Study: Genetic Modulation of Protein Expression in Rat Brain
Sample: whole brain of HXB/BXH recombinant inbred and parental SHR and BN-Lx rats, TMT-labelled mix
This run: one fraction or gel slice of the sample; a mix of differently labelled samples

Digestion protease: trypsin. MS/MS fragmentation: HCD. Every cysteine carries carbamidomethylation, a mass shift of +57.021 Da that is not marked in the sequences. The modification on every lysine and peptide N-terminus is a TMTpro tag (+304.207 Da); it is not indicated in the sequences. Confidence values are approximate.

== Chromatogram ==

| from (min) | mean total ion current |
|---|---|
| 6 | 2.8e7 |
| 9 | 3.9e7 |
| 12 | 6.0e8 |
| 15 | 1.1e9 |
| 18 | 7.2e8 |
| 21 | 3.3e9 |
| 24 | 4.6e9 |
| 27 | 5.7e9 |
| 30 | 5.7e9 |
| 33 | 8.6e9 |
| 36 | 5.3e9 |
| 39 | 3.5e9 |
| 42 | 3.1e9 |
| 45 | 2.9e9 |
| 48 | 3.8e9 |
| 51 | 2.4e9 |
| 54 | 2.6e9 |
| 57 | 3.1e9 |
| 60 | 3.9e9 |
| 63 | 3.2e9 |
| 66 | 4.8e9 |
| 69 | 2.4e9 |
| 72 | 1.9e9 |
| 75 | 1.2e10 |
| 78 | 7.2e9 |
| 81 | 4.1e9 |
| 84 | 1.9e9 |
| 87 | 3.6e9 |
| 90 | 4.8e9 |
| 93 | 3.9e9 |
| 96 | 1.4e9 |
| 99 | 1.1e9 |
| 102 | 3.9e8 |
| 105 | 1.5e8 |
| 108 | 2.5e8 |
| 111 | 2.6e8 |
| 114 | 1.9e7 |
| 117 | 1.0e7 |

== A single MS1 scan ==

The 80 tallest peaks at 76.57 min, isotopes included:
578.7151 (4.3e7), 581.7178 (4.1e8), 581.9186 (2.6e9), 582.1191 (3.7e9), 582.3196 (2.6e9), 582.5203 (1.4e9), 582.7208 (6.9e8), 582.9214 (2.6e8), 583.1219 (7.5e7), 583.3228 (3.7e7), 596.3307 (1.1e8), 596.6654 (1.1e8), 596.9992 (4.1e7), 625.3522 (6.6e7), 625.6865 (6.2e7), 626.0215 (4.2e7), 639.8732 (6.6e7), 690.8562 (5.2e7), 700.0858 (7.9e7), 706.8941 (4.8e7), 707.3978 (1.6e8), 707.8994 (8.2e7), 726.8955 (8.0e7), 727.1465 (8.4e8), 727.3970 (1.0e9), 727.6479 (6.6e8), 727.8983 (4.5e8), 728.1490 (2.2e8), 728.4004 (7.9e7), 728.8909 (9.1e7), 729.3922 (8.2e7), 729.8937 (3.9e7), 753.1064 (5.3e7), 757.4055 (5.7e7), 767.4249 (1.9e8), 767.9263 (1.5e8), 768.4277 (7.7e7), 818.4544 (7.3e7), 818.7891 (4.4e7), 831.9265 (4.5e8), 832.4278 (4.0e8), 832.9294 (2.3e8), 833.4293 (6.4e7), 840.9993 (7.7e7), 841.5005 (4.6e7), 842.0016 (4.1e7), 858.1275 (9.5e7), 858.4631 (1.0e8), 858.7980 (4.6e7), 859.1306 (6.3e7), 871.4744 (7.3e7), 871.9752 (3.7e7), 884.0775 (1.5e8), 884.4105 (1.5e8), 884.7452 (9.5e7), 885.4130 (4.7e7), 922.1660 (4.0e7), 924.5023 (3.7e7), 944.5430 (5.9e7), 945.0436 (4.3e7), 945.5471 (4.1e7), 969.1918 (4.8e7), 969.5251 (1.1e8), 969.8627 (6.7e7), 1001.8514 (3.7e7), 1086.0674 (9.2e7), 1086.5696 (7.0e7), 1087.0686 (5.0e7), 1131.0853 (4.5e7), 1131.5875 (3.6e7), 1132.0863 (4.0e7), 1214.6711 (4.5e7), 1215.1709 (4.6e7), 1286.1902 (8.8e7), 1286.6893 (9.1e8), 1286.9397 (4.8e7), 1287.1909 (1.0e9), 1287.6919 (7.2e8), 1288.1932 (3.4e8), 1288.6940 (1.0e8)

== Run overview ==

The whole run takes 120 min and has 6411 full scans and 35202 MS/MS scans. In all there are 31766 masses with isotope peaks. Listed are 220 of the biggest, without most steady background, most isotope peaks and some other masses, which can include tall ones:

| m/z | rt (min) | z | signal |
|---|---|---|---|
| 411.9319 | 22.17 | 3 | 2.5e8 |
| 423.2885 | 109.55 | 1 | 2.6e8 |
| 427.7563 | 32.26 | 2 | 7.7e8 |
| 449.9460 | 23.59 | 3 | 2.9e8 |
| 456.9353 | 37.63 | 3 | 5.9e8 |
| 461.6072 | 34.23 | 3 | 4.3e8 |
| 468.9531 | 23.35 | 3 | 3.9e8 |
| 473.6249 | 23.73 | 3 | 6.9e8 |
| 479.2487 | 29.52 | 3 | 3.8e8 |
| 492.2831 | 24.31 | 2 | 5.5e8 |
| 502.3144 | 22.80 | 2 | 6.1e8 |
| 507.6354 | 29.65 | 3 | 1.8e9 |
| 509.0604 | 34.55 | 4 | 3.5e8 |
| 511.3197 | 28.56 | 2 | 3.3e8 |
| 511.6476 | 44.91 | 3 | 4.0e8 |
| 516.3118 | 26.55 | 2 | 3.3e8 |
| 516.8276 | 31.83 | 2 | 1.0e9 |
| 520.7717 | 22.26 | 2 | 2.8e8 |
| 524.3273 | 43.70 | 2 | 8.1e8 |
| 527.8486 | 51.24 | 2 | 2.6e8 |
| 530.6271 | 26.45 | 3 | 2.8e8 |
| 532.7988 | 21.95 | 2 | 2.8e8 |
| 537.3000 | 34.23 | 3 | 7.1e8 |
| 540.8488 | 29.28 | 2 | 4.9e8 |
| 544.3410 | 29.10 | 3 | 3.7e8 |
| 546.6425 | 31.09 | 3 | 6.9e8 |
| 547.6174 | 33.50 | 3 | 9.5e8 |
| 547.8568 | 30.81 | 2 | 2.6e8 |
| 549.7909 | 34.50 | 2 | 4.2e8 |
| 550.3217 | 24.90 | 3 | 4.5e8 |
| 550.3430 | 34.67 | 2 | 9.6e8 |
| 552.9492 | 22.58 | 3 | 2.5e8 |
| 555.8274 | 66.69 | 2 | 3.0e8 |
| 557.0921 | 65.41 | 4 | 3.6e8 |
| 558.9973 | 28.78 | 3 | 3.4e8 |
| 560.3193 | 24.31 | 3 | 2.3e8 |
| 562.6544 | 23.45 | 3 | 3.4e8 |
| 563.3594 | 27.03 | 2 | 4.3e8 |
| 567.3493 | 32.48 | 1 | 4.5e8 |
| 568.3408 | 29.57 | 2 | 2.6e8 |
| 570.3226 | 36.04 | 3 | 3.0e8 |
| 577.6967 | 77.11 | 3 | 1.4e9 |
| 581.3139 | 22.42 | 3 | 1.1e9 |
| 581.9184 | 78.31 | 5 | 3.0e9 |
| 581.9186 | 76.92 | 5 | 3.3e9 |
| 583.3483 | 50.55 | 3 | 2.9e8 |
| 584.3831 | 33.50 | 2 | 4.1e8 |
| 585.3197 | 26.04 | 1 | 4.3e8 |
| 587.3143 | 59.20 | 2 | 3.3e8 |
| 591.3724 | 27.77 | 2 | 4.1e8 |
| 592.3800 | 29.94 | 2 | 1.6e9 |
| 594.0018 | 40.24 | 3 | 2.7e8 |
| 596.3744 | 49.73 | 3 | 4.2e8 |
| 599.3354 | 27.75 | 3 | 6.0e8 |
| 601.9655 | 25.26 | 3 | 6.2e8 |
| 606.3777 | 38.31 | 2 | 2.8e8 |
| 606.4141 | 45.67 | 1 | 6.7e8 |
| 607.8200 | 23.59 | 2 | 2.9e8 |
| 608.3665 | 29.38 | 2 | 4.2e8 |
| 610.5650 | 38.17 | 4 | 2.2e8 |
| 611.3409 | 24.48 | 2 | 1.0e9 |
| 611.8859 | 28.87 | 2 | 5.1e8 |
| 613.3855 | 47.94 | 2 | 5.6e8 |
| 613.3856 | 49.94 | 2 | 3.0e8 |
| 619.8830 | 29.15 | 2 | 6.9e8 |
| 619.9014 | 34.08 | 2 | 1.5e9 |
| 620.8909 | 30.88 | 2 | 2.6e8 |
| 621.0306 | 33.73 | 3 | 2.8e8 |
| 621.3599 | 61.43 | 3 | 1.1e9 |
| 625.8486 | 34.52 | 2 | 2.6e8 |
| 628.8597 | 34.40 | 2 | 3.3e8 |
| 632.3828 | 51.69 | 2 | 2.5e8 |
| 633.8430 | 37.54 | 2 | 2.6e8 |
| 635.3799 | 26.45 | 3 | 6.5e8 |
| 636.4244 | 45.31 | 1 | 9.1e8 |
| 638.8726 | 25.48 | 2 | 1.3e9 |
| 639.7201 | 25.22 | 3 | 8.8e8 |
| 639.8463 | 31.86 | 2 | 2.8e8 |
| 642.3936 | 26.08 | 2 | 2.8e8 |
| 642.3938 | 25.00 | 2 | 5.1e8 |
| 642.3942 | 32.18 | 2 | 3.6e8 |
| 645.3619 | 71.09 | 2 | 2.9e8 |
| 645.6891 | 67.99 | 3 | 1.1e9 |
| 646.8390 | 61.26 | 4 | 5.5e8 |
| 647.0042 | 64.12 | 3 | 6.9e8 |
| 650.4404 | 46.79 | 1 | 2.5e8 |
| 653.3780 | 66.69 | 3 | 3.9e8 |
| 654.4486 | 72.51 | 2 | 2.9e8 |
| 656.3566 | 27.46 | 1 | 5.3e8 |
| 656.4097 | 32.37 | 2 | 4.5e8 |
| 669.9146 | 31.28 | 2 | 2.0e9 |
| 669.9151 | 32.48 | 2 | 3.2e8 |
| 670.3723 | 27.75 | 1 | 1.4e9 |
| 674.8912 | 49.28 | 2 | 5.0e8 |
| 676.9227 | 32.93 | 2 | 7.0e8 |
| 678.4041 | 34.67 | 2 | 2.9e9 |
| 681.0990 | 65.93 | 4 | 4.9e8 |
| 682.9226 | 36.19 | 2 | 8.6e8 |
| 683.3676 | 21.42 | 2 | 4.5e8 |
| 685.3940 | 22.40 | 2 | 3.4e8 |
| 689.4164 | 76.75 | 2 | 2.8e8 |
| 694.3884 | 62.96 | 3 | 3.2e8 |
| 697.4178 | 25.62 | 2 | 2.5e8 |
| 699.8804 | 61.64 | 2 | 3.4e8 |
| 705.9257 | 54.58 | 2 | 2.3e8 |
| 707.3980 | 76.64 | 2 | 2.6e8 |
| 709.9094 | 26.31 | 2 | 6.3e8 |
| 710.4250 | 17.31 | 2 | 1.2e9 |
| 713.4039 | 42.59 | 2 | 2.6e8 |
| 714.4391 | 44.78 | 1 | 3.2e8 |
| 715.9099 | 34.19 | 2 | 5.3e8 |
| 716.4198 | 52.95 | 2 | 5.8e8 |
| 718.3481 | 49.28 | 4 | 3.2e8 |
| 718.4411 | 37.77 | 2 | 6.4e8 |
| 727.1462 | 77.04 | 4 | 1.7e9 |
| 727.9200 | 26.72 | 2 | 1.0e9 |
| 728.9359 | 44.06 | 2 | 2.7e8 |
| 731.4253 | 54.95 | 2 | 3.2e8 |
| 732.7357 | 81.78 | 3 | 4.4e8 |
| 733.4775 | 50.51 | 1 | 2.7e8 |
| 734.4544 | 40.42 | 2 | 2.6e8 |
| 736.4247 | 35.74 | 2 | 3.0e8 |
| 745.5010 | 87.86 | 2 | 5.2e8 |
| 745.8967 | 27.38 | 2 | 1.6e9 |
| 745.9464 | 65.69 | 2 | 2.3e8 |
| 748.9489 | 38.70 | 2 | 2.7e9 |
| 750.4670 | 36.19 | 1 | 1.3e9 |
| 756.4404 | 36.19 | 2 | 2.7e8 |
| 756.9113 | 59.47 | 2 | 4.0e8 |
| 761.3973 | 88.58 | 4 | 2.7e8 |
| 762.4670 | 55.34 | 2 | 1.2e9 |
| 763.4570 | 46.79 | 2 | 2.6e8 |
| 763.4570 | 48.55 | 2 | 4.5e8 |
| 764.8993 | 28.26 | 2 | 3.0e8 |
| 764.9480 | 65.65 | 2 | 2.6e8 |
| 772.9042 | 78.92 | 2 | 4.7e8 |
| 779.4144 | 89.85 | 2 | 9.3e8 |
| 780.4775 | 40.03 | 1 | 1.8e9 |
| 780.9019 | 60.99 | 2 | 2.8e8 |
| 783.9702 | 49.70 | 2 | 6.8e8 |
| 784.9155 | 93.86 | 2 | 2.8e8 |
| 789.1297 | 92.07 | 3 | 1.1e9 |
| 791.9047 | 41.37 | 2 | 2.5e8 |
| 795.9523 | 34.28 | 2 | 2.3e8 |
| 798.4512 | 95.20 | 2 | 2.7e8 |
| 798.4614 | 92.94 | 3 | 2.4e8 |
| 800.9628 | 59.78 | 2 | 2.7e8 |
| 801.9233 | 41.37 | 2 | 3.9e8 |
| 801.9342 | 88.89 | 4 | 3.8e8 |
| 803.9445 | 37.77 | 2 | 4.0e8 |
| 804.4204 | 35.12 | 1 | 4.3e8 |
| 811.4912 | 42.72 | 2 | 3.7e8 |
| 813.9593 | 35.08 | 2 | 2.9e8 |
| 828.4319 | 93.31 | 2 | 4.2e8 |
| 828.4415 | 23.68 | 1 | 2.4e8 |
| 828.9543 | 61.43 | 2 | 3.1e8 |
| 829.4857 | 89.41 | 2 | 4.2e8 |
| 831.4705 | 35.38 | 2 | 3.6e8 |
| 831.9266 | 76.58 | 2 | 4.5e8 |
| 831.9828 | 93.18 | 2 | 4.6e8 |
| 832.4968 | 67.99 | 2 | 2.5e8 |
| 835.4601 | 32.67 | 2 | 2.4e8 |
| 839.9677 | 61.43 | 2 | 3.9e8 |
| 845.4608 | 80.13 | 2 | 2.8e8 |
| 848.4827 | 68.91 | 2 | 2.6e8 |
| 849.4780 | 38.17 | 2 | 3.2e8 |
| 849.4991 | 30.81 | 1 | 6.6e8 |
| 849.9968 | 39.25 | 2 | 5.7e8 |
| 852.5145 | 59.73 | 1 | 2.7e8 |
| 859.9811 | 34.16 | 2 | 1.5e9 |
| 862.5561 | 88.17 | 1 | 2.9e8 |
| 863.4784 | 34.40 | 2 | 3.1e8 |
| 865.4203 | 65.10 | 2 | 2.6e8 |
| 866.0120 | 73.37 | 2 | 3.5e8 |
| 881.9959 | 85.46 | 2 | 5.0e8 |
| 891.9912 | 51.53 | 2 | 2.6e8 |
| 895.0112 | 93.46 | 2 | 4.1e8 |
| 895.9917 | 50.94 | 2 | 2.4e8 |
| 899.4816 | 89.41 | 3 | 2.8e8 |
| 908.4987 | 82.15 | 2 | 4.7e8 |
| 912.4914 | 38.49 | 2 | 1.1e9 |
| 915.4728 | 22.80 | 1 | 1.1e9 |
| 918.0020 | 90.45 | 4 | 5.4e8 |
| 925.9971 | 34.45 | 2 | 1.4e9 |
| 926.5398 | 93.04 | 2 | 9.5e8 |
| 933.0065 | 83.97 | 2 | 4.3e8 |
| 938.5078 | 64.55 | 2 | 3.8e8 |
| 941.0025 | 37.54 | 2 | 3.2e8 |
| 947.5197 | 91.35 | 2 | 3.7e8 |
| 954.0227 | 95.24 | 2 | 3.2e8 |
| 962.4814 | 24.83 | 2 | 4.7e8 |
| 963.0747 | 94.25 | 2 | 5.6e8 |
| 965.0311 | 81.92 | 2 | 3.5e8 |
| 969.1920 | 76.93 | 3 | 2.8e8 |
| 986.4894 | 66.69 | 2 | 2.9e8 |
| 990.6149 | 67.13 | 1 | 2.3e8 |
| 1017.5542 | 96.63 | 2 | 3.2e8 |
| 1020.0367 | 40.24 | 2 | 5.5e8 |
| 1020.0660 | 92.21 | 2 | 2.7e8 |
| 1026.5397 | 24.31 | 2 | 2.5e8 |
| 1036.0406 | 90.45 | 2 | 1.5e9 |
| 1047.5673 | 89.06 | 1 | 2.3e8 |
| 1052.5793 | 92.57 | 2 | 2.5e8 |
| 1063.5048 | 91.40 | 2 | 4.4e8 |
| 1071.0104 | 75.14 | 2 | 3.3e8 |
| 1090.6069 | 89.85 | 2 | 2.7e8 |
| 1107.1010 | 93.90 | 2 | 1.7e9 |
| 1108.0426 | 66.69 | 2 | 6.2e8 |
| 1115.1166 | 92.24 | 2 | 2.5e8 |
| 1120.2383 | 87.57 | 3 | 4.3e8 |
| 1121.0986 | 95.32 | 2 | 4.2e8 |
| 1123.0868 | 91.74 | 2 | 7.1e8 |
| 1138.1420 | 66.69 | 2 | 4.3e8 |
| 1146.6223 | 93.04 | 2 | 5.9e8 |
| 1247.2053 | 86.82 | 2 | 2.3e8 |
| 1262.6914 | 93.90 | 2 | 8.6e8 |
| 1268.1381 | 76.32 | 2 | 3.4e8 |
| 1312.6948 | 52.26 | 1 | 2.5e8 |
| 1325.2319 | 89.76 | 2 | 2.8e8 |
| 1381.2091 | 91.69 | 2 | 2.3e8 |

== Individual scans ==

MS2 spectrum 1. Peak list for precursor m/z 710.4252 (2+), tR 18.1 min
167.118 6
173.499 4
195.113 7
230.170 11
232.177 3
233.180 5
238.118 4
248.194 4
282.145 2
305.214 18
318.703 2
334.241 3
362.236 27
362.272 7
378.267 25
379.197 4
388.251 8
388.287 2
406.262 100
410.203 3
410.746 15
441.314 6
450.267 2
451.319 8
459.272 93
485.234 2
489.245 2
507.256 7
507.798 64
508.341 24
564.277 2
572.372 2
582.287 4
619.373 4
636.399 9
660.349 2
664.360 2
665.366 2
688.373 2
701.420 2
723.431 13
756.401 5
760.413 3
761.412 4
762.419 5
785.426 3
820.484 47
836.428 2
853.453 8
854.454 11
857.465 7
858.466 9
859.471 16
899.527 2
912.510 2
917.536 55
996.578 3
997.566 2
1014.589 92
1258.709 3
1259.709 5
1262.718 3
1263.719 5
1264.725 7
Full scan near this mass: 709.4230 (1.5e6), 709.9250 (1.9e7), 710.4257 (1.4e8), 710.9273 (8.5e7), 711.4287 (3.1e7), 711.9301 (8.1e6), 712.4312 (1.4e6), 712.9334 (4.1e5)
Assignments: 451.319 = y1 | 508.341 = y2 | 636.399 = y3 | 723.431 = y4 | 820.484 = y5 | 410.746 = y5^2+ | 917.536 = y6 | 459.272 = y6^2+ | 1014.589 = y7 | 507.798 = y7^2+ | 406.262 = b1 | 912.510 = b6 | 619.373 = y3-NH3 | 899.527 = y6-H2O | 450.267 = y6-H2O^2+ | 996.578 = y7-H2O | 997.566 = y7-NH3 | 378.267 = a1 | 572.372 = a3 | 701.420 = p-H2O^2+ | 167.118 = PP-CO internal | 195.113 = PP internal | 282.145 = PPS internal | 379.197 = PPPS internal | 410.203 = PPSQ internal | 507.256 = PPPSQ internal | 564.277 = PPPSQG internal | 305.214 = cleaved tag
Rank 1: TPPPSQGK - near certain
Source protein: Myelin basic protein (Mbp, P02688)

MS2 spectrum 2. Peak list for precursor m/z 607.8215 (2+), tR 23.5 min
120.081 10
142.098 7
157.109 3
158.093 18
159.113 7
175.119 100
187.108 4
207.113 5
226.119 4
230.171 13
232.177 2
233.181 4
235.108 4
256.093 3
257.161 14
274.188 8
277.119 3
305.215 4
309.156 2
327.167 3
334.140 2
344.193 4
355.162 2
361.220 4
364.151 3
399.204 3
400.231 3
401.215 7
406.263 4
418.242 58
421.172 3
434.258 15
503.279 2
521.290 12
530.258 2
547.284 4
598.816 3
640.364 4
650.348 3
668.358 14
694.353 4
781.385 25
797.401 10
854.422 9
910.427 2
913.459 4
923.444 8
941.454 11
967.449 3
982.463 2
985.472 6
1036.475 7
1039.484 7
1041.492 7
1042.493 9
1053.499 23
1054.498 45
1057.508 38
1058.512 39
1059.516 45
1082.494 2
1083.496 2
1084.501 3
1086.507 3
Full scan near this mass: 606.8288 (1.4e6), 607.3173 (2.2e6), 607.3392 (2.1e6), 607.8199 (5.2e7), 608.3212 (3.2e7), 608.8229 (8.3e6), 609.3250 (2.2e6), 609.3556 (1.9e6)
Assignments: 175.119 = y1 | 274.188 = y2 | 361.220 = y3 | 418.242 = y4 | 547.284 = y5 | 694.353 = y6 | 781.385 = y7 | 434.258 = b1 | 521.290 = b2 | 668.358 = b3 | 797.401 = b4 | 854.422 = b5 | 941.454 = b6 | 157.109 = y1-H2O | 158.093 = y1-NH3 | 257.161 = y2-NH3 | 344.193 = y3-NH3 | 400.231 = y4-H2O | 401.215 = y4-NH3 | 530.258 = y5-NH3 | 503.279 = b2-H2O | 650.348 = b3-H2O | 923.444 = b6-H2O | 406.263 = a1 | 640.364 = a3 | 913.459 = a6 | 598.816 = p-H2O^2+ | 159.113 = SV-CO internal | 187.108 = SV internal | 207.113 = SF-CO internal | 235.108 = SF internal | 277.119 = FE internal | 334.140 = FEG internal | 364.151 = SFE internal | 421.172 = SFEG internal | 120.081 = Imm-F | 305.215 = cleaved tag
Rank 1: ESFEGSVR - near certain
Source protein: Nucleolin (Ncl, P13383)

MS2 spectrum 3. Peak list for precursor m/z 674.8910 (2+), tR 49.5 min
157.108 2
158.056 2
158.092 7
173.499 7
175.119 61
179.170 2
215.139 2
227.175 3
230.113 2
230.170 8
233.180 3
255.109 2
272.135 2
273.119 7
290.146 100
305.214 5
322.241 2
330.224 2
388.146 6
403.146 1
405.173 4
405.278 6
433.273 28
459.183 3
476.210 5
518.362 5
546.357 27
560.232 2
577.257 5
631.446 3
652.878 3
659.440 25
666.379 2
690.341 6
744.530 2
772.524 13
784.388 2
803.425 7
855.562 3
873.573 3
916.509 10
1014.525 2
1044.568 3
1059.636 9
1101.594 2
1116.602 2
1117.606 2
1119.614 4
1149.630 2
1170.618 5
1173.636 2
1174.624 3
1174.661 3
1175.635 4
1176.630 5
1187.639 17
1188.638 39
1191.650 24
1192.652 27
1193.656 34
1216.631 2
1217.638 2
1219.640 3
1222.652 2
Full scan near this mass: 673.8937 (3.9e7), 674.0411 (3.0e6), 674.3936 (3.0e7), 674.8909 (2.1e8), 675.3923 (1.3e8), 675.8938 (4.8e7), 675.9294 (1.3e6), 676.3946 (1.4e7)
Assignments: 175.119 = y1 | 290.146 = y2 | 405.173 = y3 | 476.210 = y4 | 577.257 = y5 | 690.341 = y6 | 803.425 = y7 | 916.509 = y8 | 433.273 = b1 | 546.357 = b2 | 659.440 = b3 | 772.524 = b4 | 873.573 = b5 | 1059.636 = b7 | 1174.661 = b8 | 157.108 = y1-H2O | 158.092 = y1-NH3 | 272.135 = y2-H2O | 273.119 = y2-NH3 | 388.146 = y3-NH3 | 459.183 = y4-NH3 | 560.232 = y5-NH3 | 855.562 = b5-H2O | 405.278 = a1 | 518.362 = a2 | 631.446 = a3 | 744.530 = a4 | 666.379 = p-NH3^2+ | 215.139 = LT internal | 227.175 = LL internal | 403.146 = TADD internal | 305.214 = cleaved tag
Rank 1: QLLLTADDR - near certain
Source protein: Fructose-bisphosphate aldolase A (Aldoa, P05065)

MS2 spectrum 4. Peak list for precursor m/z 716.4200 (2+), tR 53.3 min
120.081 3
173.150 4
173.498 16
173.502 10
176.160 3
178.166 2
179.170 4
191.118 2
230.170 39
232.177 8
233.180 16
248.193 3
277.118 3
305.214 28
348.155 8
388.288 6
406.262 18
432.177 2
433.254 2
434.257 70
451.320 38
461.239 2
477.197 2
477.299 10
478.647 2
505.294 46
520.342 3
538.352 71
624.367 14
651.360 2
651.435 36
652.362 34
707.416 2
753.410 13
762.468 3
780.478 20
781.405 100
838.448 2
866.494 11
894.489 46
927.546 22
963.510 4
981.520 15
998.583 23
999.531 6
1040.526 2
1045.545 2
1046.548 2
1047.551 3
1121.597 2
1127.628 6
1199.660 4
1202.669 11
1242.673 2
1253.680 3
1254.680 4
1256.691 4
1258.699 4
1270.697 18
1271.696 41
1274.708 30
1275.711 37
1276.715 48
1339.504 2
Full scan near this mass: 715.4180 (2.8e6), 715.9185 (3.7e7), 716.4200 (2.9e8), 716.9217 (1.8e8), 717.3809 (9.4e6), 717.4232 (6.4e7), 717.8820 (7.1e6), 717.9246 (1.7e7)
Assignments: 451.320 = y1 | 538.352 = y2 | 651.435 = y3 | 780.478 = y4 | 927.546 = y5 | 998.583 = y6 | 434.257 = b1 | 505.294 = b2 | 652.362 = b3 | 781.405 = b4 | 894.489 = b5 | 981.520 = b6 | 520.342 = y2-H2O | 762.468 = y4-H2O | 963.510 = b6-H2O | 406.262 = a1 | 477.299 = a2 | 624.367 = a3 | 753.410 = a4 | 866.494 = a5 | 707.416 = p-H2O^2+ | 277.118 = FE internal | 348.155 = AFE internal | 461.239 = AFEI internal | 120.081 = Imm-F | 305.214 = cleaved tag
Rank 1: EAFEISK - near certain
Source protein: 14-3-3 protein eta (Ywhah, P68511) (or a close relative)

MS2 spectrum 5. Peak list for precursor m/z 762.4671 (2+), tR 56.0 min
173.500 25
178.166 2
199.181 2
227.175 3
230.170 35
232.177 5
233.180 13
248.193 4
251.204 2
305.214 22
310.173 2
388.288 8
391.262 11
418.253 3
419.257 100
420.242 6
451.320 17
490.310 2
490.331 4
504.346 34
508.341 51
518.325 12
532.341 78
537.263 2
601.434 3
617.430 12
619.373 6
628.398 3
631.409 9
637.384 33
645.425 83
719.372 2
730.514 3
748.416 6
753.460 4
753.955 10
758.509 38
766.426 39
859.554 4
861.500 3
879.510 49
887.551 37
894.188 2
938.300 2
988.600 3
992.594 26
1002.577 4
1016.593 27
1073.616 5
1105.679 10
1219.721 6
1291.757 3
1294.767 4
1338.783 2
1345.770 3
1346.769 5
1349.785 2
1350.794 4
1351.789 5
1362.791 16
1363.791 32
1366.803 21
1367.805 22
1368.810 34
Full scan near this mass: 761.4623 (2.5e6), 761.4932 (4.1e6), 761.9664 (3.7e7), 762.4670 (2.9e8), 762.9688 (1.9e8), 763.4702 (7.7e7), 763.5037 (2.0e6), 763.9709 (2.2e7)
Assignments: 451.320 = y1 | 508.341 = y2 | 637.384 = y3 | 766.426 = y4 | 879.510 = y5 | 992.594 = y6 | 1105.679 = y7 | 419.257 = b1 | 532.341 = b2 | 645.425 = b3 | 758.509 = b4 | 887.551 = b5 | 1016.593 = b6 | 1073.616 = b7 | 490.331 = y2-H2O | 619.373 = y3-H2O | 748.416 = y4-H2O | 861.500 = y5-H2O | 628.398 = b3-NH3 | 391.262 = a1 | 504.346 = a2 | 617.430 = a3 | 730.514 = a4 | 859.554 = a5 | 988.600 = a6 | 753.460 = p-H2O^2+ | 753.955 = p-NH3^2+ | 199.181 = II-CO internal | 227.175 = II internal | 305.214 = cleaved tag
Rank 1: NIILEEGK - near certain
Source protein: Cofilin-1 (Cfl1, P45592)

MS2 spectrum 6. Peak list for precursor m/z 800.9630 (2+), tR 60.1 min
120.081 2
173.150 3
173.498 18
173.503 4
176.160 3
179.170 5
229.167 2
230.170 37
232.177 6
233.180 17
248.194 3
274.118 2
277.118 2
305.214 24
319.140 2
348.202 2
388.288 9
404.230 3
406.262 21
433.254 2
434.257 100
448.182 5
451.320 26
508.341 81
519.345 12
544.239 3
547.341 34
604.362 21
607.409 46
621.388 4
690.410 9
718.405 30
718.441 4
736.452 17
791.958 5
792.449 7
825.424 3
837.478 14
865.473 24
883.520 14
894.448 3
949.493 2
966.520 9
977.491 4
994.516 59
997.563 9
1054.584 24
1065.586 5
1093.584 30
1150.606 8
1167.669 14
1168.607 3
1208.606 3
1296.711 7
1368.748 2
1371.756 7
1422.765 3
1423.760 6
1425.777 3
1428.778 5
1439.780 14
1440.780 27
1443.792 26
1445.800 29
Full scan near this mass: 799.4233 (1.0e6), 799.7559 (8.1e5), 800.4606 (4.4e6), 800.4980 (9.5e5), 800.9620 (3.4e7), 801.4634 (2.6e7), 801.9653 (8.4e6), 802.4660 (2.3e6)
Assignments: 451.320 = y1 | 508.341 = y2 | 607.409 = y3 | 736.452 = y4 | 883.520 = y5 | 997.563 = y6 | 1054.584 = y7 | 1167.669 = y8 | 434.257 = b1 | 547.341 = b2 | 604.362 = b3 | 718.405 = b4 | 865.473 = b5 | 994.516 = b6 | 1093.584 = b7 | 1150.606 = b8 | 718.441 = y4-H2O | 433.254 = y5-H2O^2+ | 977.491 = b6-NH3 | 406.262 = a1 | 519.345 = a2 | 690.410 = a4 | 837.478 = a5 | 966.520 = a6 | 1065.586 = a7 | 791.958 = p-H2O^2+ | 792.449 = p-NH3^2+ | 277.118 = FE internal | 319.140 = GNF internal | 448.182 = GNFE internal | 120.081 = Imm-F | 305.214 = cleaved tag
Rank 1: EIGNFEVGK - near certain
Source protein: Guanine deaminase (Gda, Q9WTT6)

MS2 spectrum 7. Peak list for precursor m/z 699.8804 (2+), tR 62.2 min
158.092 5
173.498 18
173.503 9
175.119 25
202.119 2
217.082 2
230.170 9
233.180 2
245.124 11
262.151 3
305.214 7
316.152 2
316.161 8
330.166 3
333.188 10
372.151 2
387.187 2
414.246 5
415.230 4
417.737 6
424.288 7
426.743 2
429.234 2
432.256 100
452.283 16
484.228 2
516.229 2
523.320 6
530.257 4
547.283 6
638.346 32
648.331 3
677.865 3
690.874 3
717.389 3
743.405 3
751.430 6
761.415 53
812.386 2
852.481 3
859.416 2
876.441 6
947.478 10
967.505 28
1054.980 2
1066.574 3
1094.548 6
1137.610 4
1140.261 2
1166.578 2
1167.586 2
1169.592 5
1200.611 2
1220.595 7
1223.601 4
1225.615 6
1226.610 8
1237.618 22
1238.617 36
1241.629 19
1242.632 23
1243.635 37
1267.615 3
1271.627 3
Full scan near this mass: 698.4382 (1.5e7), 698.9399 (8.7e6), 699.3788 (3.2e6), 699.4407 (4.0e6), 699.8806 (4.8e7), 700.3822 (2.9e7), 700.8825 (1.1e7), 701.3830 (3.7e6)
Assignments: 175.119 = y1 | 262.151 = y2 | 333.188 = y3 | 432.256 = y4 | 547.283 = y5 | 648.331 = y6 | 761.415 = y7 | 876.441 = y8 | 947.478 = y9 | 452.283 = b1 | 523.320 = b2 | 638.346 = b3 | 751.430 = b4 | 852.481 = b5 | 967.505 = b6 | 1066.574 = b7 | 1137.610 = b8 | 158.092 = y1-NH3 | 245.124 = y2-NH3 | 316.161 = y3-NH3 | 414.246 = y4-H2O | 415.230 = y4-NH3 | 530.257 = y5-NH3 | 743.405 = y7-H2O | 859.416 = y8-NH3 | 424.288 = a1 | 690.874 = p-H2O^2+ | 217.082 = TD internal | 316.152 = TDV internal | 330.166 = DLT internal | 387.187 = TDVA internal | 429.234 = LTDV internal | 305.214 = cleaved tag
Rank 1: FADLTDVASR - near certain
Source protein: Glial fibrillary acidic protein (Gfap, P47819)

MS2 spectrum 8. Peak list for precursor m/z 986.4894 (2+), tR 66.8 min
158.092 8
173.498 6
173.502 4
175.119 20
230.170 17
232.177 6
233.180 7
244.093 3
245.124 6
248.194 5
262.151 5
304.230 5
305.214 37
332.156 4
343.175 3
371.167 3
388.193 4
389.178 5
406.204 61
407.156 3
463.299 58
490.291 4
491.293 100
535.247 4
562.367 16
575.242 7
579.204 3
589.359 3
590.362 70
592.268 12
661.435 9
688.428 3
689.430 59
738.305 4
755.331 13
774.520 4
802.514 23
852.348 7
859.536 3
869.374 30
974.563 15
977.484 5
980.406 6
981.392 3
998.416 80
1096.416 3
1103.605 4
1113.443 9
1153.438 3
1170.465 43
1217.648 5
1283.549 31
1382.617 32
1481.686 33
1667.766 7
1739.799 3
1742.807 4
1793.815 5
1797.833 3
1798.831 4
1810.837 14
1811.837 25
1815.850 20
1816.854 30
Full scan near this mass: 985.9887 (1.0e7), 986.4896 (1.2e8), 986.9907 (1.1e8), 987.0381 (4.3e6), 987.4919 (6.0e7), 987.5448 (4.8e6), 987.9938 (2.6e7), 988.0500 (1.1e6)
Assignments: 175.119 = y1 | 262.151 = y2 | 406.204 = y4 | 535.247 = y5 | 592.268 = y6 | 755.331 = y7 | 869.374 = y8 | 998.416 = y9 | 1113.443 = y10 | 1170.465 = y11 | 1283.549 = y12 | 1382.617 = y13 | 1481.686 = y14 | 491.293 = b1 | 590.362 = b2 | 689.430 = b3 | 802.514 = b4 | 859.536 = b5 | 974.563 = b6 | 1103.605 = b7 | 1217.648 = b8 | 158.092 = y1-NH3 | 245.124 = y2-NH3 | 332.156 = y3-NH3 | 388.193 = y4-H2O | 389.178 = y4-NH3 | 575.242 = y6-NH3 | 738.305 = y7-NH3 | 852.348 = y8-NH3 | 980.406 = y9-H2O | 981.392 = y9-NH3 | 1096.416 = y10-NH3 | 1153.438 = y11-NH3 | 463.299 = a1 | 562.367 = a2 | 661.435 = a3 | 774.520 = a4 | 977.484 = p-H2O^2+ | 244.093 = EN internal | 407.156 = ENY internal | 305.214 = cleaved tag
Rank 1: WVVIGDENYGEGSSR - near certain
Source protein: Aconitate hydratase, mitochondrial (Aco2, Q9ER34)

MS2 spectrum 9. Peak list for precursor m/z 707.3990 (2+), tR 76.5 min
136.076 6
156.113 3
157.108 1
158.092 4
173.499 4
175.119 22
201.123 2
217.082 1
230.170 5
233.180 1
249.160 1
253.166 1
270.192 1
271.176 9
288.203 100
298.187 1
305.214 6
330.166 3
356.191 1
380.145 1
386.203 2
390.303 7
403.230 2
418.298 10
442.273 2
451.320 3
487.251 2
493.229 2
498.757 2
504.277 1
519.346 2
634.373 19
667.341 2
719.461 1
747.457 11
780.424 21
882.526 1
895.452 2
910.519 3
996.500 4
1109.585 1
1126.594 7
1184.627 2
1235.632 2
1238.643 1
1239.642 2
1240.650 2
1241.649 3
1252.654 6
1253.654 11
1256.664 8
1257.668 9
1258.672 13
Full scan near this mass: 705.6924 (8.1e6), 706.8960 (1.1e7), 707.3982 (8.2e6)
Assignments: 175.119 = y1 | 288.203 = y2 | 403.230 = y3 | 504.277 = y4 | 667.341 = y5 | 780.424 = y6 | 895.452 = y7 | 996.500 = y8 | 498.757 = y8^2+ | 418.298 = b1 | 519.346 = b2 | 634.373 = b3 | 747.457 = b4 | 910.519 = b5 | 1126.594 = b7 | 157.108 = y1-H2O | 158.092 = y1-NH3 | 270.192 = y2-H2O | 271.176 = y2-NH3 | 386.203 = y3-NH3 | 487.251 = y4-NH3 | 390.303 = a1 | 719.461 = a4 | 882.526 = a5 | 217.082 = TD internal | 330.166 = TDL internal | 380.145 = YTD internal | 493.229 = TDLY internal | 136.076 = Imm-Y | 305.214 = cleaved tag
Rank 1: ITDLYTDLR - near certain
Source protein: Spectrin beta chain (Sptbn1, A6JQC5)

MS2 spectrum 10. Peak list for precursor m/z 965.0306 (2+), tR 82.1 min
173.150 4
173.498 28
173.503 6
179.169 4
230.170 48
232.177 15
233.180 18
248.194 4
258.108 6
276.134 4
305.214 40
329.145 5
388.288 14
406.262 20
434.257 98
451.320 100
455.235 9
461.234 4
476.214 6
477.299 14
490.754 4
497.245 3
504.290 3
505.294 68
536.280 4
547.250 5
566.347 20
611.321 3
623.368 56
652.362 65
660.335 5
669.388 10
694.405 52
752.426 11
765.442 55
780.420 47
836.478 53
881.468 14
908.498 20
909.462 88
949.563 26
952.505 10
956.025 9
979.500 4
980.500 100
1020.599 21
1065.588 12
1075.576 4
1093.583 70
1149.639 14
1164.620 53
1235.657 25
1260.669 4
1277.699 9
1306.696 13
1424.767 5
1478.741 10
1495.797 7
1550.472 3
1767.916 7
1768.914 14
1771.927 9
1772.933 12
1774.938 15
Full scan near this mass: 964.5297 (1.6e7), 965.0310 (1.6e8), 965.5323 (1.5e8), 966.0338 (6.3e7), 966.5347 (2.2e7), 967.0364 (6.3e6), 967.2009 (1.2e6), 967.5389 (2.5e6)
Assignments: 451.320 = y1 | 566.347 = y2 | 623.368 = y3 | 694.405 = y4 | 765.442 = y5 | 836.478 = y6 | 949.563 = y7 | 1020.599 = y8 | 1149.639 = y9 | 1277.699 = y10 | 1424.767 = y11 | 1495.797 = y12 | 434.257 = b1 | 505.294 = b2 | 652.362 = b3 | 780.420 = b4 | 909.462 = b5 | 980.500 = b6 | 1093.583 = b7 | 1164.620 = b8 | 1235.657 = b9 | 1306.696 = b10 | 1478.741 = b12 | 1260.669 = y10-NH3 | 1075.576 = b7-H2O | 406.262 = a1 | 477.299 = a2 | 752.426 = a4 | 881.468 = a5 | 952.505 = a6 | 1065.588 = a7 | 956.025 = p-H2O^2+ | 258.108 = QE internal | 276.134 = FQ internal | 329.145 = QEA internal | 476.214 = AFQE internal | 305.214 = cleaved tag
Rank 1: EAFQEALAAAGDK - near certain
Source protein: Thioredoxin (Txn, P11232)

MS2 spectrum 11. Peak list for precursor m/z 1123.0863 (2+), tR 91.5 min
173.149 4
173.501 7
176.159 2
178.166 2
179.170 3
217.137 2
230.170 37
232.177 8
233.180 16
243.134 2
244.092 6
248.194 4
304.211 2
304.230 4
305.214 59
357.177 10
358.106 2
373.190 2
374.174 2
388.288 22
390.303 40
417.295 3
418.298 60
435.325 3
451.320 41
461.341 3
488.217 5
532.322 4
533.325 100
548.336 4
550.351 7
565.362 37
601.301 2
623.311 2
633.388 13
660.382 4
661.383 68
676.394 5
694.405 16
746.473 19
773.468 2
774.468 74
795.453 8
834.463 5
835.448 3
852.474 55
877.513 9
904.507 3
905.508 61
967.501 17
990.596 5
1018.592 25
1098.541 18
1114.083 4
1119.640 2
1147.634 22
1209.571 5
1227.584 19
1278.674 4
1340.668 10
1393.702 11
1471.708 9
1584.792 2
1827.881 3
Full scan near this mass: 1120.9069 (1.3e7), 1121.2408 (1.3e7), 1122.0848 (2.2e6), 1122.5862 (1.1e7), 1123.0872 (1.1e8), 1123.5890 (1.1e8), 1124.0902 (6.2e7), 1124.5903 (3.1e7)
Assignments: 451.320 = y1 | 565.362 = y2 | 694.405 = y3 | 795.453 = y4 | 852.474 = y5 | 967.501 = y6 | 1098.541 = y7 | 1227.584 = y8 | 1340.668 = y9 | 1471.708 = y10 | 1584.792 = y11 | 1827.881 = y13 | 418.298 = b1 | 533.325 = b2 | 661.383 = b3 | 774.468 = b4 | 905.508 = b5 | 1018.592 = b6 | 1147.634 = b7 | 1278.674 = b8 | 1393.702 = b9 | 548.336 = y2-NH3 | 676.394 = y3-H2O | 834.463 = y5-H2O | 835.448 = y5-NH3 | 1209.571 = y8-H2O | 390.303 = a1 | 633.388 = a3 | 746.473 = a4 | 877.513 = a5 | 990.596 = a6 | 1119.640 = a7 | 1114.083 = p-H2O^2+ | 243.134 = IE internal | 244.092 = DQ internal | 357.177 = DQL internal | 373.190 = QLM internal | 374.174 = MIE internal | 488.217 = DQLM internal | 305.214 = cleaved tag
Rank 1: IDQLMIEMDGTENK - near certain
Source protein: Alpha-enolase (Eno1, P04764)

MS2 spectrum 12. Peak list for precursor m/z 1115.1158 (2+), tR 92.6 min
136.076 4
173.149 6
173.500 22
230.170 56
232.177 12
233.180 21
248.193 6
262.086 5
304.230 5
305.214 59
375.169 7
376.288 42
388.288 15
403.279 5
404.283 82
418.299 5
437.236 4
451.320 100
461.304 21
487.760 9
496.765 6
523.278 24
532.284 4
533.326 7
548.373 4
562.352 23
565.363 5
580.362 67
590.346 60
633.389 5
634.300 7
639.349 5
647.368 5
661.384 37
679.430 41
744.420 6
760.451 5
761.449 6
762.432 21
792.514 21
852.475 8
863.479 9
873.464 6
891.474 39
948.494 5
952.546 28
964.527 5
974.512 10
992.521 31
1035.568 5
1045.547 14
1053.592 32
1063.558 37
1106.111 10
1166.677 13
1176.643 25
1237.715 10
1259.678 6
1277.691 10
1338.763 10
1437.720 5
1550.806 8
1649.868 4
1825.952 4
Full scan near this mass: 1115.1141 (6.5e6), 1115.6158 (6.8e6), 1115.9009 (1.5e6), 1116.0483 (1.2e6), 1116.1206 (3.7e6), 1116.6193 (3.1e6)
Assignments: 451.320 = y1 | 580.362 = y2 | 679.430 = y3 | 792.514 = y4 | 952.546 = y5 | 1053.592 = y6 | 1166.677 = y7 | 1237.715 = y8 | 1338.763 = y9 | 1825.952 = y14 | 404.283 = b1 | 461.304 = b2 | 590.346 = b3 | 661.384 = b4 | 762.432 = b5 | 891.474 = b6 | 992.521 = b7 | 1063.558 = b8 | 1176.643 = b9 | 1277.691 = b10 | 1437.720 = b11 | 1550.806 = b12 | 1649.868 = b13 | 744.420 = b5-H2O | 873.464 = b6-H2O | 974.512 = b7-H2O | 1045.547 = b8-H2O | 1259.678 = b10-H2O | 376.288 = a1 | 562.352 = a3 | 633.389 = a4 | 863.479 = a6 | 964.527 = a7 | 1035.568 = a8 | 1106.111 = p-H2O^2+ | 262.086 = TC internal | 375.169 = LTC internal | 305.214 = cleaved tag
Rank 1: VGEATETALTCLVEK - near certain
Source protein: Sarcoplasmic/endoplasmic reticulum calcium ATPase 2 (Atp2a2, P11507) (or a close relative)

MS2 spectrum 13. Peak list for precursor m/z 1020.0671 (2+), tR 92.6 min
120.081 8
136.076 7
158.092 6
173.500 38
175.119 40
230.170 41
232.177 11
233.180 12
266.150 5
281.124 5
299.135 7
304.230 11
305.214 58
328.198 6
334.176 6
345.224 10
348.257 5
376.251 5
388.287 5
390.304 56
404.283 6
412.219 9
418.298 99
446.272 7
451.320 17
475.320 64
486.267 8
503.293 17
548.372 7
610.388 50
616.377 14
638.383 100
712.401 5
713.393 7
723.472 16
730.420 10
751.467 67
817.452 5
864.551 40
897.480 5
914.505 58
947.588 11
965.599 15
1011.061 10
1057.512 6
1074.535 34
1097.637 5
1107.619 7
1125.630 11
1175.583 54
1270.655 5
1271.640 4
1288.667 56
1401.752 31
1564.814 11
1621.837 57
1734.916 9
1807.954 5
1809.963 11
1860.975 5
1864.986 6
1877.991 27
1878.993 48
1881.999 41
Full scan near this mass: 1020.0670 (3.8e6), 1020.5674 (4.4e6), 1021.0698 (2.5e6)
Assignments: 175.119 = y1 | 345.224 = y3 | 446.272 = y4 | 503.293 = y5 | 616.377 = y6 | 730.420 = y7 | 817.452 = y8 | 914.505 = y9 | 1074.535 = y10 | 1175.583 = y11 | 1288.667 = y12 | 1401.752 = y13 | 1564.814 = y14 | 1621.837 = y15 | 418.298 = b1 | 475.320 = b2 | 638.383 = b3 | 751.467 = b4 | 864.551 = b5 | 965.599 = b6 | 1125.630 = b7 | 158.092 = y1-NH3 | 328.198 = y3-NH3 | 486.267 = y5-NH3 | 713.393 = y7-NH3 | 897.480 = y9-NH3 | 1057.512 = y10-NH3 | 1270.655 = y12-H2O | 1271.640 = y12-NH3 | 947.588 = b6-H2O | 1107.619 = b7-H2O | 1734.916 = b14-NH3 | 390.304 = a1 | 610.388 = a3 | 723.472 = a4 | 1097.637 = a7 | 1011.061 = p-H2O^2+ | 281.124 = PSN-H2O internal | 299.135 = PSN internal | 334.176 = GYI internal | 412.219 = PSNL internal | 136.076 = Imm-Y | 305.214 = cleaved tag
Rank 1: LGYILTCPSNLGTGLR - near certain
Source protein: Creatine kinase U-type, mitochondrial (Ckmt1, P25809) (or a close relative)

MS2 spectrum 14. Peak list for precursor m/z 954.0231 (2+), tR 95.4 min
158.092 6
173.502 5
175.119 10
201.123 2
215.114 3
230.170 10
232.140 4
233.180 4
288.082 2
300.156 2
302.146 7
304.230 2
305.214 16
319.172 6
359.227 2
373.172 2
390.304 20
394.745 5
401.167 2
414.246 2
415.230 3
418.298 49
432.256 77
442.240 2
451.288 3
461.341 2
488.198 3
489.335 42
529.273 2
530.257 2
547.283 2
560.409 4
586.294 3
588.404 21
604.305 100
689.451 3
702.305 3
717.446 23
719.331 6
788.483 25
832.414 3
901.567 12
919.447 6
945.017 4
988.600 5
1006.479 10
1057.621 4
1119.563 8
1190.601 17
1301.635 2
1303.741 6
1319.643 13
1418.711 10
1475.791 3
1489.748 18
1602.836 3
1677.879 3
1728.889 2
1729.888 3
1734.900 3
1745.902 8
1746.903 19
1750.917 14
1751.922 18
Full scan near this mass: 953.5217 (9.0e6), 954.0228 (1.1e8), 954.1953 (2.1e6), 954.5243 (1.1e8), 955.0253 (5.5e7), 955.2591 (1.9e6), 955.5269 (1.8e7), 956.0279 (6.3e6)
Assignments: 175.119 = y1 | 232.140 = y2 | 319.172 = y3 | 432.256 = y4 | 547.283 = y5 | 604.305 = y6 | 719.331 = y7 | 832.414 = y8 | 919.447 = y9 | 1006.479 = y10 | 1119.563 = y11 | 1190.601 = y12 | 1319.643 = y13 | 1418.711 = y14 | 1489.748 = y15 | 418.298 = b1 | 489.335 = b2 | 588.404 = b3 | 717.446 = b4 | 788.483 = b5 | 901.567 = b6 | 988.600 = b7 | 1303.741 = b10 | 1475.791 = b12 | 158.092 = y1-NH3 | 215.114 = y2-NH3 | 302.146 = y3-NH3 | 414.246 = y4-H2O | 415.230 = y4-NH3 | 529.273 = y5-H2O | 530.257 = y5-NH3 | 586.294 = y6-H2O | 702.305 = y7-NH3 | 1301.635 = y13-H2O | 1057.621 = b8-H2O | 390.304 = a1 | 461.341 = a2 | 560.409 = a3 | 689.451 = a4 | 945.017 = p-H2O^2+ | 201.123 = LS internal | 288.082 = DGD internal | 300.156 = AVE internal | 373.172 = SLDG internal | 401.167 = LDGD internal | 305.214 = cleaved tag
Rank 1: LAVEALSSLDGDLSGR - near certain
Source protein: Creatine kinase B-type (Ckb, P07335)

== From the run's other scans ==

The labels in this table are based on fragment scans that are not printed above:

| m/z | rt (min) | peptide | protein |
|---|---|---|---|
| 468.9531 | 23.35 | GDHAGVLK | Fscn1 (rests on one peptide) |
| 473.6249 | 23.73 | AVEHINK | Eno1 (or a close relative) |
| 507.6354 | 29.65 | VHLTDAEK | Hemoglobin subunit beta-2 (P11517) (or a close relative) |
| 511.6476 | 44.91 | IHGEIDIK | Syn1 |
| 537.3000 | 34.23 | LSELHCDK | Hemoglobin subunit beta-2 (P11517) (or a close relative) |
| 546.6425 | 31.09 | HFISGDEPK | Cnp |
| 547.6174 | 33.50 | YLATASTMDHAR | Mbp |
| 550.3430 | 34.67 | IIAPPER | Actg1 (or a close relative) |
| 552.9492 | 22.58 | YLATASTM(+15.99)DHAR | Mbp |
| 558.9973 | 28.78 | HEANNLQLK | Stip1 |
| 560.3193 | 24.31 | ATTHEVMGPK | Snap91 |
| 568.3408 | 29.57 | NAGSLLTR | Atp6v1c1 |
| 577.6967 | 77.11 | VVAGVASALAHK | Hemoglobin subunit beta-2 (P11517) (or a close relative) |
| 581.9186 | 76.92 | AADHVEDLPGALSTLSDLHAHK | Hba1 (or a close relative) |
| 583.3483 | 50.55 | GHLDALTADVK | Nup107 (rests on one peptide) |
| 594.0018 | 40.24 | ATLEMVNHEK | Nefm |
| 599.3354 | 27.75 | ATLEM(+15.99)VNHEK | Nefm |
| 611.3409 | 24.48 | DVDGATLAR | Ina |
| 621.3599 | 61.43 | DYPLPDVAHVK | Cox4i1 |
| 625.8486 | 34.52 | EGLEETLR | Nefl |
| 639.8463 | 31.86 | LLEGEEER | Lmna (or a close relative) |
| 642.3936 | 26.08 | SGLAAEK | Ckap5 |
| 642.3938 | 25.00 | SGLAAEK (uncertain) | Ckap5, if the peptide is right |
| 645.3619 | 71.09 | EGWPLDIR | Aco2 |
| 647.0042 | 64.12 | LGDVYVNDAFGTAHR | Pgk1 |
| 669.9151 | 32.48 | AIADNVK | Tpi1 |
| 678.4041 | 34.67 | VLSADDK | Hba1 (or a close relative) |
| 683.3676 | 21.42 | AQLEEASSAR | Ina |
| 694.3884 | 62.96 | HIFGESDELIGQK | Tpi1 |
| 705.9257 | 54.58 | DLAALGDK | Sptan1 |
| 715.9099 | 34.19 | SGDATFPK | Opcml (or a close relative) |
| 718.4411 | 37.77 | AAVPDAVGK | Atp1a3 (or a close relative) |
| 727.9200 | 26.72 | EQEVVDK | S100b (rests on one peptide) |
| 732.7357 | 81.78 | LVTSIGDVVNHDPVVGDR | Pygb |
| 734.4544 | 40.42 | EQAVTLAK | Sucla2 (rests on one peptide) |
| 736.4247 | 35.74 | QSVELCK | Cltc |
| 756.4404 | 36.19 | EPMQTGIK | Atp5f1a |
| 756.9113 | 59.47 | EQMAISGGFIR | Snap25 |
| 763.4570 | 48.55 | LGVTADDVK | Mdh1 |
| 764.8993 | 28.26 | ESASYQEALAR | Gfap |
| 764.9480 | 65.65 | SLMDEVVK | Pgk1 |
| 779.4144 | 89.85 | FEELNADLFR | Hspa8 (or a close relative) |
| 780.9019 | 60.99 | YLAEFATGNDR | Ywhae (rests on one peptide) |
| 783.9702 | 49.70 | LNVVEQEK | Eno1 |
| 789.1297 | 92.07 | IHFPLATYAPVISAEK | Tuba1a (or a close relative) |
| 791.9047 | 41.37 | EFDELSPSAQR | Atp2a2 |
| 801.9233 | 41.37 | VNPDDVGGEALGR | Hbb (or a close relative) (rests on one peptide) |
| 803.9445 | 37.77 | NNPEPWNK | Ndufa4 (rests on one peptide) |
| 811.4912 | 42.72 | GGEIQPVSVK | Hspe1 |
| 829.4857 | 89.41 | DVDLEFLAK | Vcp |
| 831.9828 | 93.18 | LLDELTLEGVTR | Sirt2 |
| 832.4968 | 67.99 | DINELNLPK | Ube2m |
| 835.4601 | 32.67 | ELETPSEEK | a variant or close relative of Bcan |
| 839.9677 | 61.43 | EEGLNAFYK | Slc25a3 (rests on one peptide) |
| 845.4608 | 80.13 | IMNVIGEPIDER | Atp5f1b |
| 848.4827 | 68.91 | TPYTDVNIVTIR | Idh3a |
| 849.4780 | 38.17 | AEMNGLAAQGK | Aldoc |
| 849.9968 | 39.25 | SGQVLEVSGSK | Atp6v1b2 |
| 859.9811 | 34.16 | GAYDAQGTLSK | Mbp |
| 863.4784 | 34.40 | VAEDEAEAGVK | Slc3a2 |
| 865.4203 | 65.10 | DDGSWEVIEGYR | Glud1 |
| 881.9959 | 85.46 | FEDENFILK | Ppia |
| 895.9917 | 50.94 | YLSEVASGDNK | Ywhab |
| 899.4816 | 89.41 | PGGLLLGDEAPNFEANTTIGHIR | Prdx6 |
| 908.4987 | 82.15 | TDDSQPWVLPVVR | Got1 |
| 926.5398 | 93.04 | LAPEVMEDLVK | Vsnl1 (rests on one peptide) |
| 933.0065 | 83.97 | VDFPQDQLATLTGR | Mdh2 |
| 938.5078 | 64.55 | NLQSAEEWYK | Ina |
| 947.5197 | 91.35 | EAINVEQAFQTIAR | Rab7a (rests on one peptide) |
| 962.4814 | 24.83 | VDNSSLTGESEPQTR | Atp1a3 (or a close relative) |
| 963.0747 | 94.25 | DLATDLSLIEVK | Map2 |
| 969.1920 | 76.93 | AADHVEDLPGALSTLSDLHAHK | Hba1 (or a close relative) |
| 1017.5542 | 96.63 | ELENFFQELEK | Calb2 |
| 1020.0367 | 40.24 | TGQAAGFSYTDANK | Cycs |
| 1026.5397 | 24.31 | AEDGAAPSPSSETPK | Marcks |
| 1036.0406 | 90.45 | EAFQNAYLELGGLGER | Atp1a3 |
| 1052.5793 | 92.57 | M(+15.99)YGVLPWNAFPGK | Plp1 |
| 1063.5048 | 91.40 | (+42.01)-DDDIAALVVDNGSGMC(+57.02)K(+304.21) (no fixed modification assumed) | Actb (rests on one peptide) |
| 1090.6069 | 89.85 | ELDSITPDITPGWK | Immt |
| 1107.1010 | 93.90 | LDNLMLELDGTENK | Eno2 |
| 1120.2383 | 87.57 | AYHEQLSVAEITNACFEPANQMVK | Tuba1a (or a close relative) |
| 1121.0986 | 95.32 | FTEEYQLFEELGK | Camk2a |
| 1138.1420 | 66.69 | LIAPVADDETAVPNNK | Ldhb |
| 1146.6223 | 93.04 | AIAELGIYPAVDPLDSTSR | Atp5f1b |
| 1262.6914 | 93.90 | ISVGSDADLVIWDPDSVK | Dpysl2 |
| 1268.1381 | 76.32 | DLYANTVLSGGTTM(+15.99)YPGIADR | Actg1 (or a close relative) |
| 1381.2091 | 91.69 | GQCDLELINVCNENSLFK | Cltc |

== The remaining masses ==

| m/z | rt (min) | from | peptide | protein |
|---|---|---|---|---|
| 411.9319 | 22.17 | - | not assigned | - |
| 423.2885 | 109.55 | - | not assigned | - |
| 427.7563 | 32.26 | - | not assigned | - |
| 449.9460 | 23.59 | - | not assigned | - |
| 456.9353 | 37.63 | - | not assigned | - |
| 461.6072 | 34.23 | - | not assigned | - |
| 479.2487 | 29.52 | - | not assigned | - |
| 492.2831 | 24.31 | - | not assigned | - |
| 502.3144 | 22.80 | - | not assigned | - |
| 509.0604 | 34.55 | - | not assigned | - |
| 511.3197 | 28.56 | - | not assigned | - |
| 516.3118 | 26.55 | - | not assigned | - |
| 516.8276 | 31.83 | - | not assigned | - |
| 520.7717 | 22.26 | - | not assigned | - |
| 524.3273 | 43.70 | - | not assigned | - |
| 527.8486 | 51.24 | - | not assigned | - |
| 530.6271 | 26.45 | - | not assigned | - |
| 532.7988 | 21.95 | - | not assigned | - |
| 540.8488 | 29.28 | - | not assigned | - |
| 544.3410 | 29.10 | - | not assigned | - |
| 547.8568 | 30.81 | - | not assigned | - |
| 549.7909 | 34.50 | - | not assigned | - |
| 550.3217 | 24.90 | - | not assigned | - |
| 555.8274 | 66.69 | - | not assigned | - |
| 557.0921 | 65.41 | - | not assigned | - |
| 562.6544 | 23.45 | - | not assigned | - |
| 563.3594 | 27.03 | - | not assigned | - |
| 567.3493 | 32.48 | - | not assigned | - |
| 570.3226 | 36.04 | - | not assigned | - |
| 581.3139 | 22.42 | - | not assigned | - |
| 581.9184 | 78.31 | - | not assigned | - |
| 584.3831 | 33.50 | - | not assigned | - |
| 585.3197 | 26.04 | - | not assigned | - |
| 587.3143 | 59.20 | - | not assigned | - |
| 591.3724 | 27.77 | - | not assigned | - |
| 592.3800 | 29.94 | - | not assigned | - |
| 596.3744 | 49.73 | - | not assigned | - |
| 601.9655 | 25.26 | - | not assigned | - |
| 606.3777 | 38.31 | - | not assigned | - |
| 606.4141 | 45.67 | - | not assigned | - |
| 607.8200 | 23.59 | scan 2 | ESFEGSVR | Ncl |
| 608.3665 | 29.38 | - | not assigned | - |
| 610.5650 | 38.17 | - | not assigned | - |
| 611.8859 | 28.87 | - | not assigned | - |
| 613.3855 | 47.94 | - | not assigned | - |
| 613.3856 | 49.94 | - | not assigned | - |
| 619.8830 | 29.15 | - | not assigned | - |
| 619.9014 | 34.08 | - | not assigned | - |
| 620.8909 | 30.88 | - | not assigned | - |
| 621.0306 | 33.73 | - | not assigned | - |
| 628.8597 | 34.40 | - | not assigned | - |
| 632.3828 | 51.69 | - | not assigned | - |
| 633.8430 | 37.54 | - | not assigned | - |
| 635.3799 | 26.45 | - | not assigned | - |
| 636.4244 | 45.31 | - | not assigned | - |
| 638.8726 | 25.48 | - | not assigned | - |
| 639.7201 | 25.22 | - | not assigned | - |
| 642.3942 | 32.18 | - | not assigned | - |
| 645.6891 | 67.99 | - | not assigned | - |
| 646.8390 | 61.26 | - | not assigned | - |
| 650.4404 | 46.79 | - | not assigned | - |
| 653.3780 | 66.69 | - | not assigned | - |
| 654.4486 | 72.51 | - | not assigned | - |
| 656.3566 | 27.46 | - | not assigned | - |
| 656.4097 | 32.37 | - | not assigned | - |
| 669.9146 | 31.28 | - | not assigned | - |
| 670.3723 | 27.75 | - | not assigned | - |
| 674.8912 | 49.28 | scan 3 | QLLLTADDR | Aldoa |
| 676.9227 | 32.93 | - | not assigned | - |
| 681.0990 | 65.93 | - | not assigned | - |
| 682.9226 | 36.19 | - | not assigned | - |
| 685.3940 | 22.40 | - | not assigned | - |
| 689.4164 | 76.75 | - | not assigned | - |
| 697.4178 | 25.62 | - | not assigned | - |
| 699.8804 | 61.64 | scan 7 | FADLTDVASR | Gfap |
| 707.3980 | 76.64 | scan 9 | ITDLYTDLR | Sptbn1 |
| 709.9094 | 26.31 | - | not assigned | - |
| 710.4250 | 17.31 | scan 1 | TPPPSQGK | Mbp |
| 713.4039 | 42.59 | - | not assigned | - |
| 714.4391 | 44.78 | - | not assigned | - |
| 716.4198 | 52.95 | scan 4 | EAFEISK | Ywhah (or a close relative) |
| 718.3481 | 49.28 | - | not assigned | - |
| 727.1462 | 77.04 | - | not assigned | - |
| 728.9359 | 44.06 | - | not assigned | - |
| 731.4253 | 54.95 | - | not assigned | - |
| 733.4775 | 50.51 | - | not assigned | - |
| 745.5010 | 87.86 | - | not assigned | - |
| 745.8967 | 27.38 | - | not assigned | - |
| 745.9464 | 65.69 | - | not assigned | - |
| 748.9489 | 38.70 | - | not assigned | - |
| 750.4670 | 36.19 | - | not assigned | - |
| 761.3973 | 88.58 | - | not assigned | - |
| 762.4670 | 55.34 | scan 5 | NIILEEGK | Cfl1 |
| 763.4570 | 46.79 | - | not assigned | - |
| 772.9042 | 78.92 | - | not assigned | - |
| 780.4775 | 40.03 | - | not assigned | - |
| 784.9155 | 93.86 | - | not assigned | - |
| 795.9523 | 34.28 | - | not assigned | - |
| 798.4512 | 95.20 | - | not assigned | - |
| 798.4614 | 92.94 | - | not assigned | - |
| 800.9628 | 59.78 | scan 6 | EIGNFEVGK | Gda |
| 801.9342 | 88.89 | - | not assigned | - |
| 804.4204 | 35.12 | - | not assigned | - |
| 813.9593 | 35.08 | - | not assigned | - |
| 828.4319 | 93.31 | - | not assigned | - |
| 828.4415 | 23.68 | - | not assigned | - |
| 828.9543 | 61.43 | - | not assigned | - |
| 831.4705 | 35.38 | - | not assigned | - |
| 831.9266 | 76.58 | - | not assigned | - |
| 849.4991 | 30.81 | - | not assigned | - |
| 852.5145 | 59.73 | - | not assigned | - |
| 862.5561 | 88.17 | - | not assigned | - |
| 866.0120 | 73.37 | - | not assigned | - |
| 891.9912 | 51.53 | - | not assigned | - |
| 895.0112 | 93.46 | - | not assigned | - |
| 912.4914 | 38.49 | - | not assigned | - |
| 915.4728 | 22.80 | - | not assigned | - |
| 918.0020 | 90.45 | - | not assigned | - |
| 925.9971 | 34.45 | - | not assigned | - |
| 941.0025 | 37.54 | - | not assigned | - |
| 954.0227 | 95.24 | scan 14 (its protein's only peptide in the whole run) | LAVEALSSLDGDLSGR | Ckb (rests on one peptide) |
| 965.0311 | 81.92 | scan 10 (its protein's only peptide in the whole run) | EAFQEALAAAGDK | Txn (rests on one peptide) |
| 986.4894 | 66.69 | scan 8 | WVVIGDENYGEGSSR | Aco2 |
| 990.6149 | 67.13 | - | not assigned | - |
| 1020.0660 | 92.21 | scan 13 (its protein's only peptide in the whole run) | LGYILTCPSNLGTGLR | Ckmt1 (or a close relative) (rests on one peptide) |
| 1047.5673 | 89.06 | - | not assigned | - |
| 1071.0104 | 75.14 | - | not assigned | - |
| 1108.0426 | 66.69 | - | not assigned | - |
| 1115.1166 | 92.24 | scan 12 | VGEATETALTCLVEK | Atp2a2 (or a close relative) |
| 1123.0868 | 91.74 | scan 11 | IDQLMIEMDGTENK | Eno1 |
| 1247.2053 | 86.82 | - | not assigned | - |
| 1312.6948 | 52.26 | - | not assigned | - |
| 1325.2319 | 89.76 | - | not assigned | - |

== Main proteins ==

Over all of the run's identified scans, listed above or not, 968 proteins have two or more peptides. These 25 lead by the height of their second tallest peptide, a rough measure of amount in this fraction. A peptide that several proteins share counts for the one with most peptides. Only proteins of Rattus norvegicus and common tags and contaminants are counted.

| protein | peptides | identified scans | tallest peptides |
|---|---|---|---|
| Hemoglobin subunit beta-2 (P11517) | 6 | 38 | 1.8e9 1.4e9 7.1e8 |
| Myelin basic protein (Mbp, P02688) | 5 | 51 | 1.5e9 1.2e9 9.5e8 |
| Alpha-enolase (Eno1, P04764) | 3 | 29 | 7.1e8 6.9e8 6.8e8 |
| Sodium/potassium-transporting ATPase subunit alpha-3 (Atp1a3, P06687) | 11 | 55 | 1.5e9 6.4e8 6.2e8 |
| Dihydropyrimidinase-related protein 2 (Dpysl2, P47942) | 6 | 82 | 8.6e8 5.0e8 3.8e8 |
| Alpha-internexin (Ina, P23565) | 9 | 29 | 1.0e9 4.5e8 3.8e8 |
| Tubulin alpha-1A chain (Tuba1a, P68370) (or a close relative) | 9 | 248 | 1.1e9 4.3e8 1.7e8 |
| ATP synthase F(1) complex catalytic subunit beta, mitochondrial (Atp5f1b, P10719) | 7 | 74 | 5.9e8 4.0e8 2.8e8 |
| Actin, cytoplasmic 2 (Actg1, P63259) (or a close relative) | 7 | 27 | 9.6e8 3.4e8 9.0e7 |
| Triosephosphate isomerase (Tpi1, P48500) | 2 | 16 | 3.2e8 3.2e8 |
| Glial fibrillary acidic protein (Gfap, P47819) | 10 | 43 | 3.4e8 3.0e8 1.2e8 |
| Aconitate hydratase, mitochondrial (Aco2, Q9ER34) | 8 | 50 | 2.9e8 2.9e8 6.5e7 |
| Hemoglobin subunit alpha-1/2 (Hba1, P01946) | 5 | 55 | 2.9e9 2.8e8 4.6e7 |
| Phosphoglycerate kinase 1 (Pgk1, P16617) | 5 | 35 | 6.9e8 2.6e8 3.7e7 |
| Sarcoplasmic/endoplasmic reticulum calcium ATPase 2 (Atp2a2, P11507) | 5 | 22 | 2.5e8 2.5e8 2.3e8 |
| Spectrin alpha chain, non-erythrocytic 1 (Sptan1, P16086) | 21 | 57 | 4.1e8 2.3e8 1.4e8 |
| Clathrin heavy chain 1 (Cltc, P11442) | 9 | 22 | 3.0e8 2.3e8 2.1e8 |
| Pyruvate kinase PKM (Pkm, P11980) | 5 | 55 | 3.7e8 2.2e8 1.0e8 |
| Guanine deaminase (Gda, Q9WTT6) | 4 | 13 | 2.7e8 2.2e8 6.8e7 |
| Contactin-1 (Cntn1, Q63198) | 10 | 26 | 2.1e8 2.1e8 7.4e7 |
| Fructose-bisphosphate aldolase A (Aldoa, P05065) | 5 | 22 | 5.0e8 1.9e8 3.9e7 |
| 2',3'-cyclic-nucleotide 3'-phosphodiesterase (Cnp, P13233) | 3 | 17 | 6.9e8 1.9e8 3.6e7 |
| Spectrin beta chain (Sptbn1, A6JQC5) | 20 | 72 | 2.6e8 1.8e8 1.4e8 |
| ATP synthase F(1) complex subunit alpha, mitochondrial (Atp5f1a, P15999) | 7 | 27 | 2.7e8 1.6e8 6.3e7 |
| Albumin (Alb, P02770) | 6 | 20 | 1.8e8 1.6e8 1.1e8 |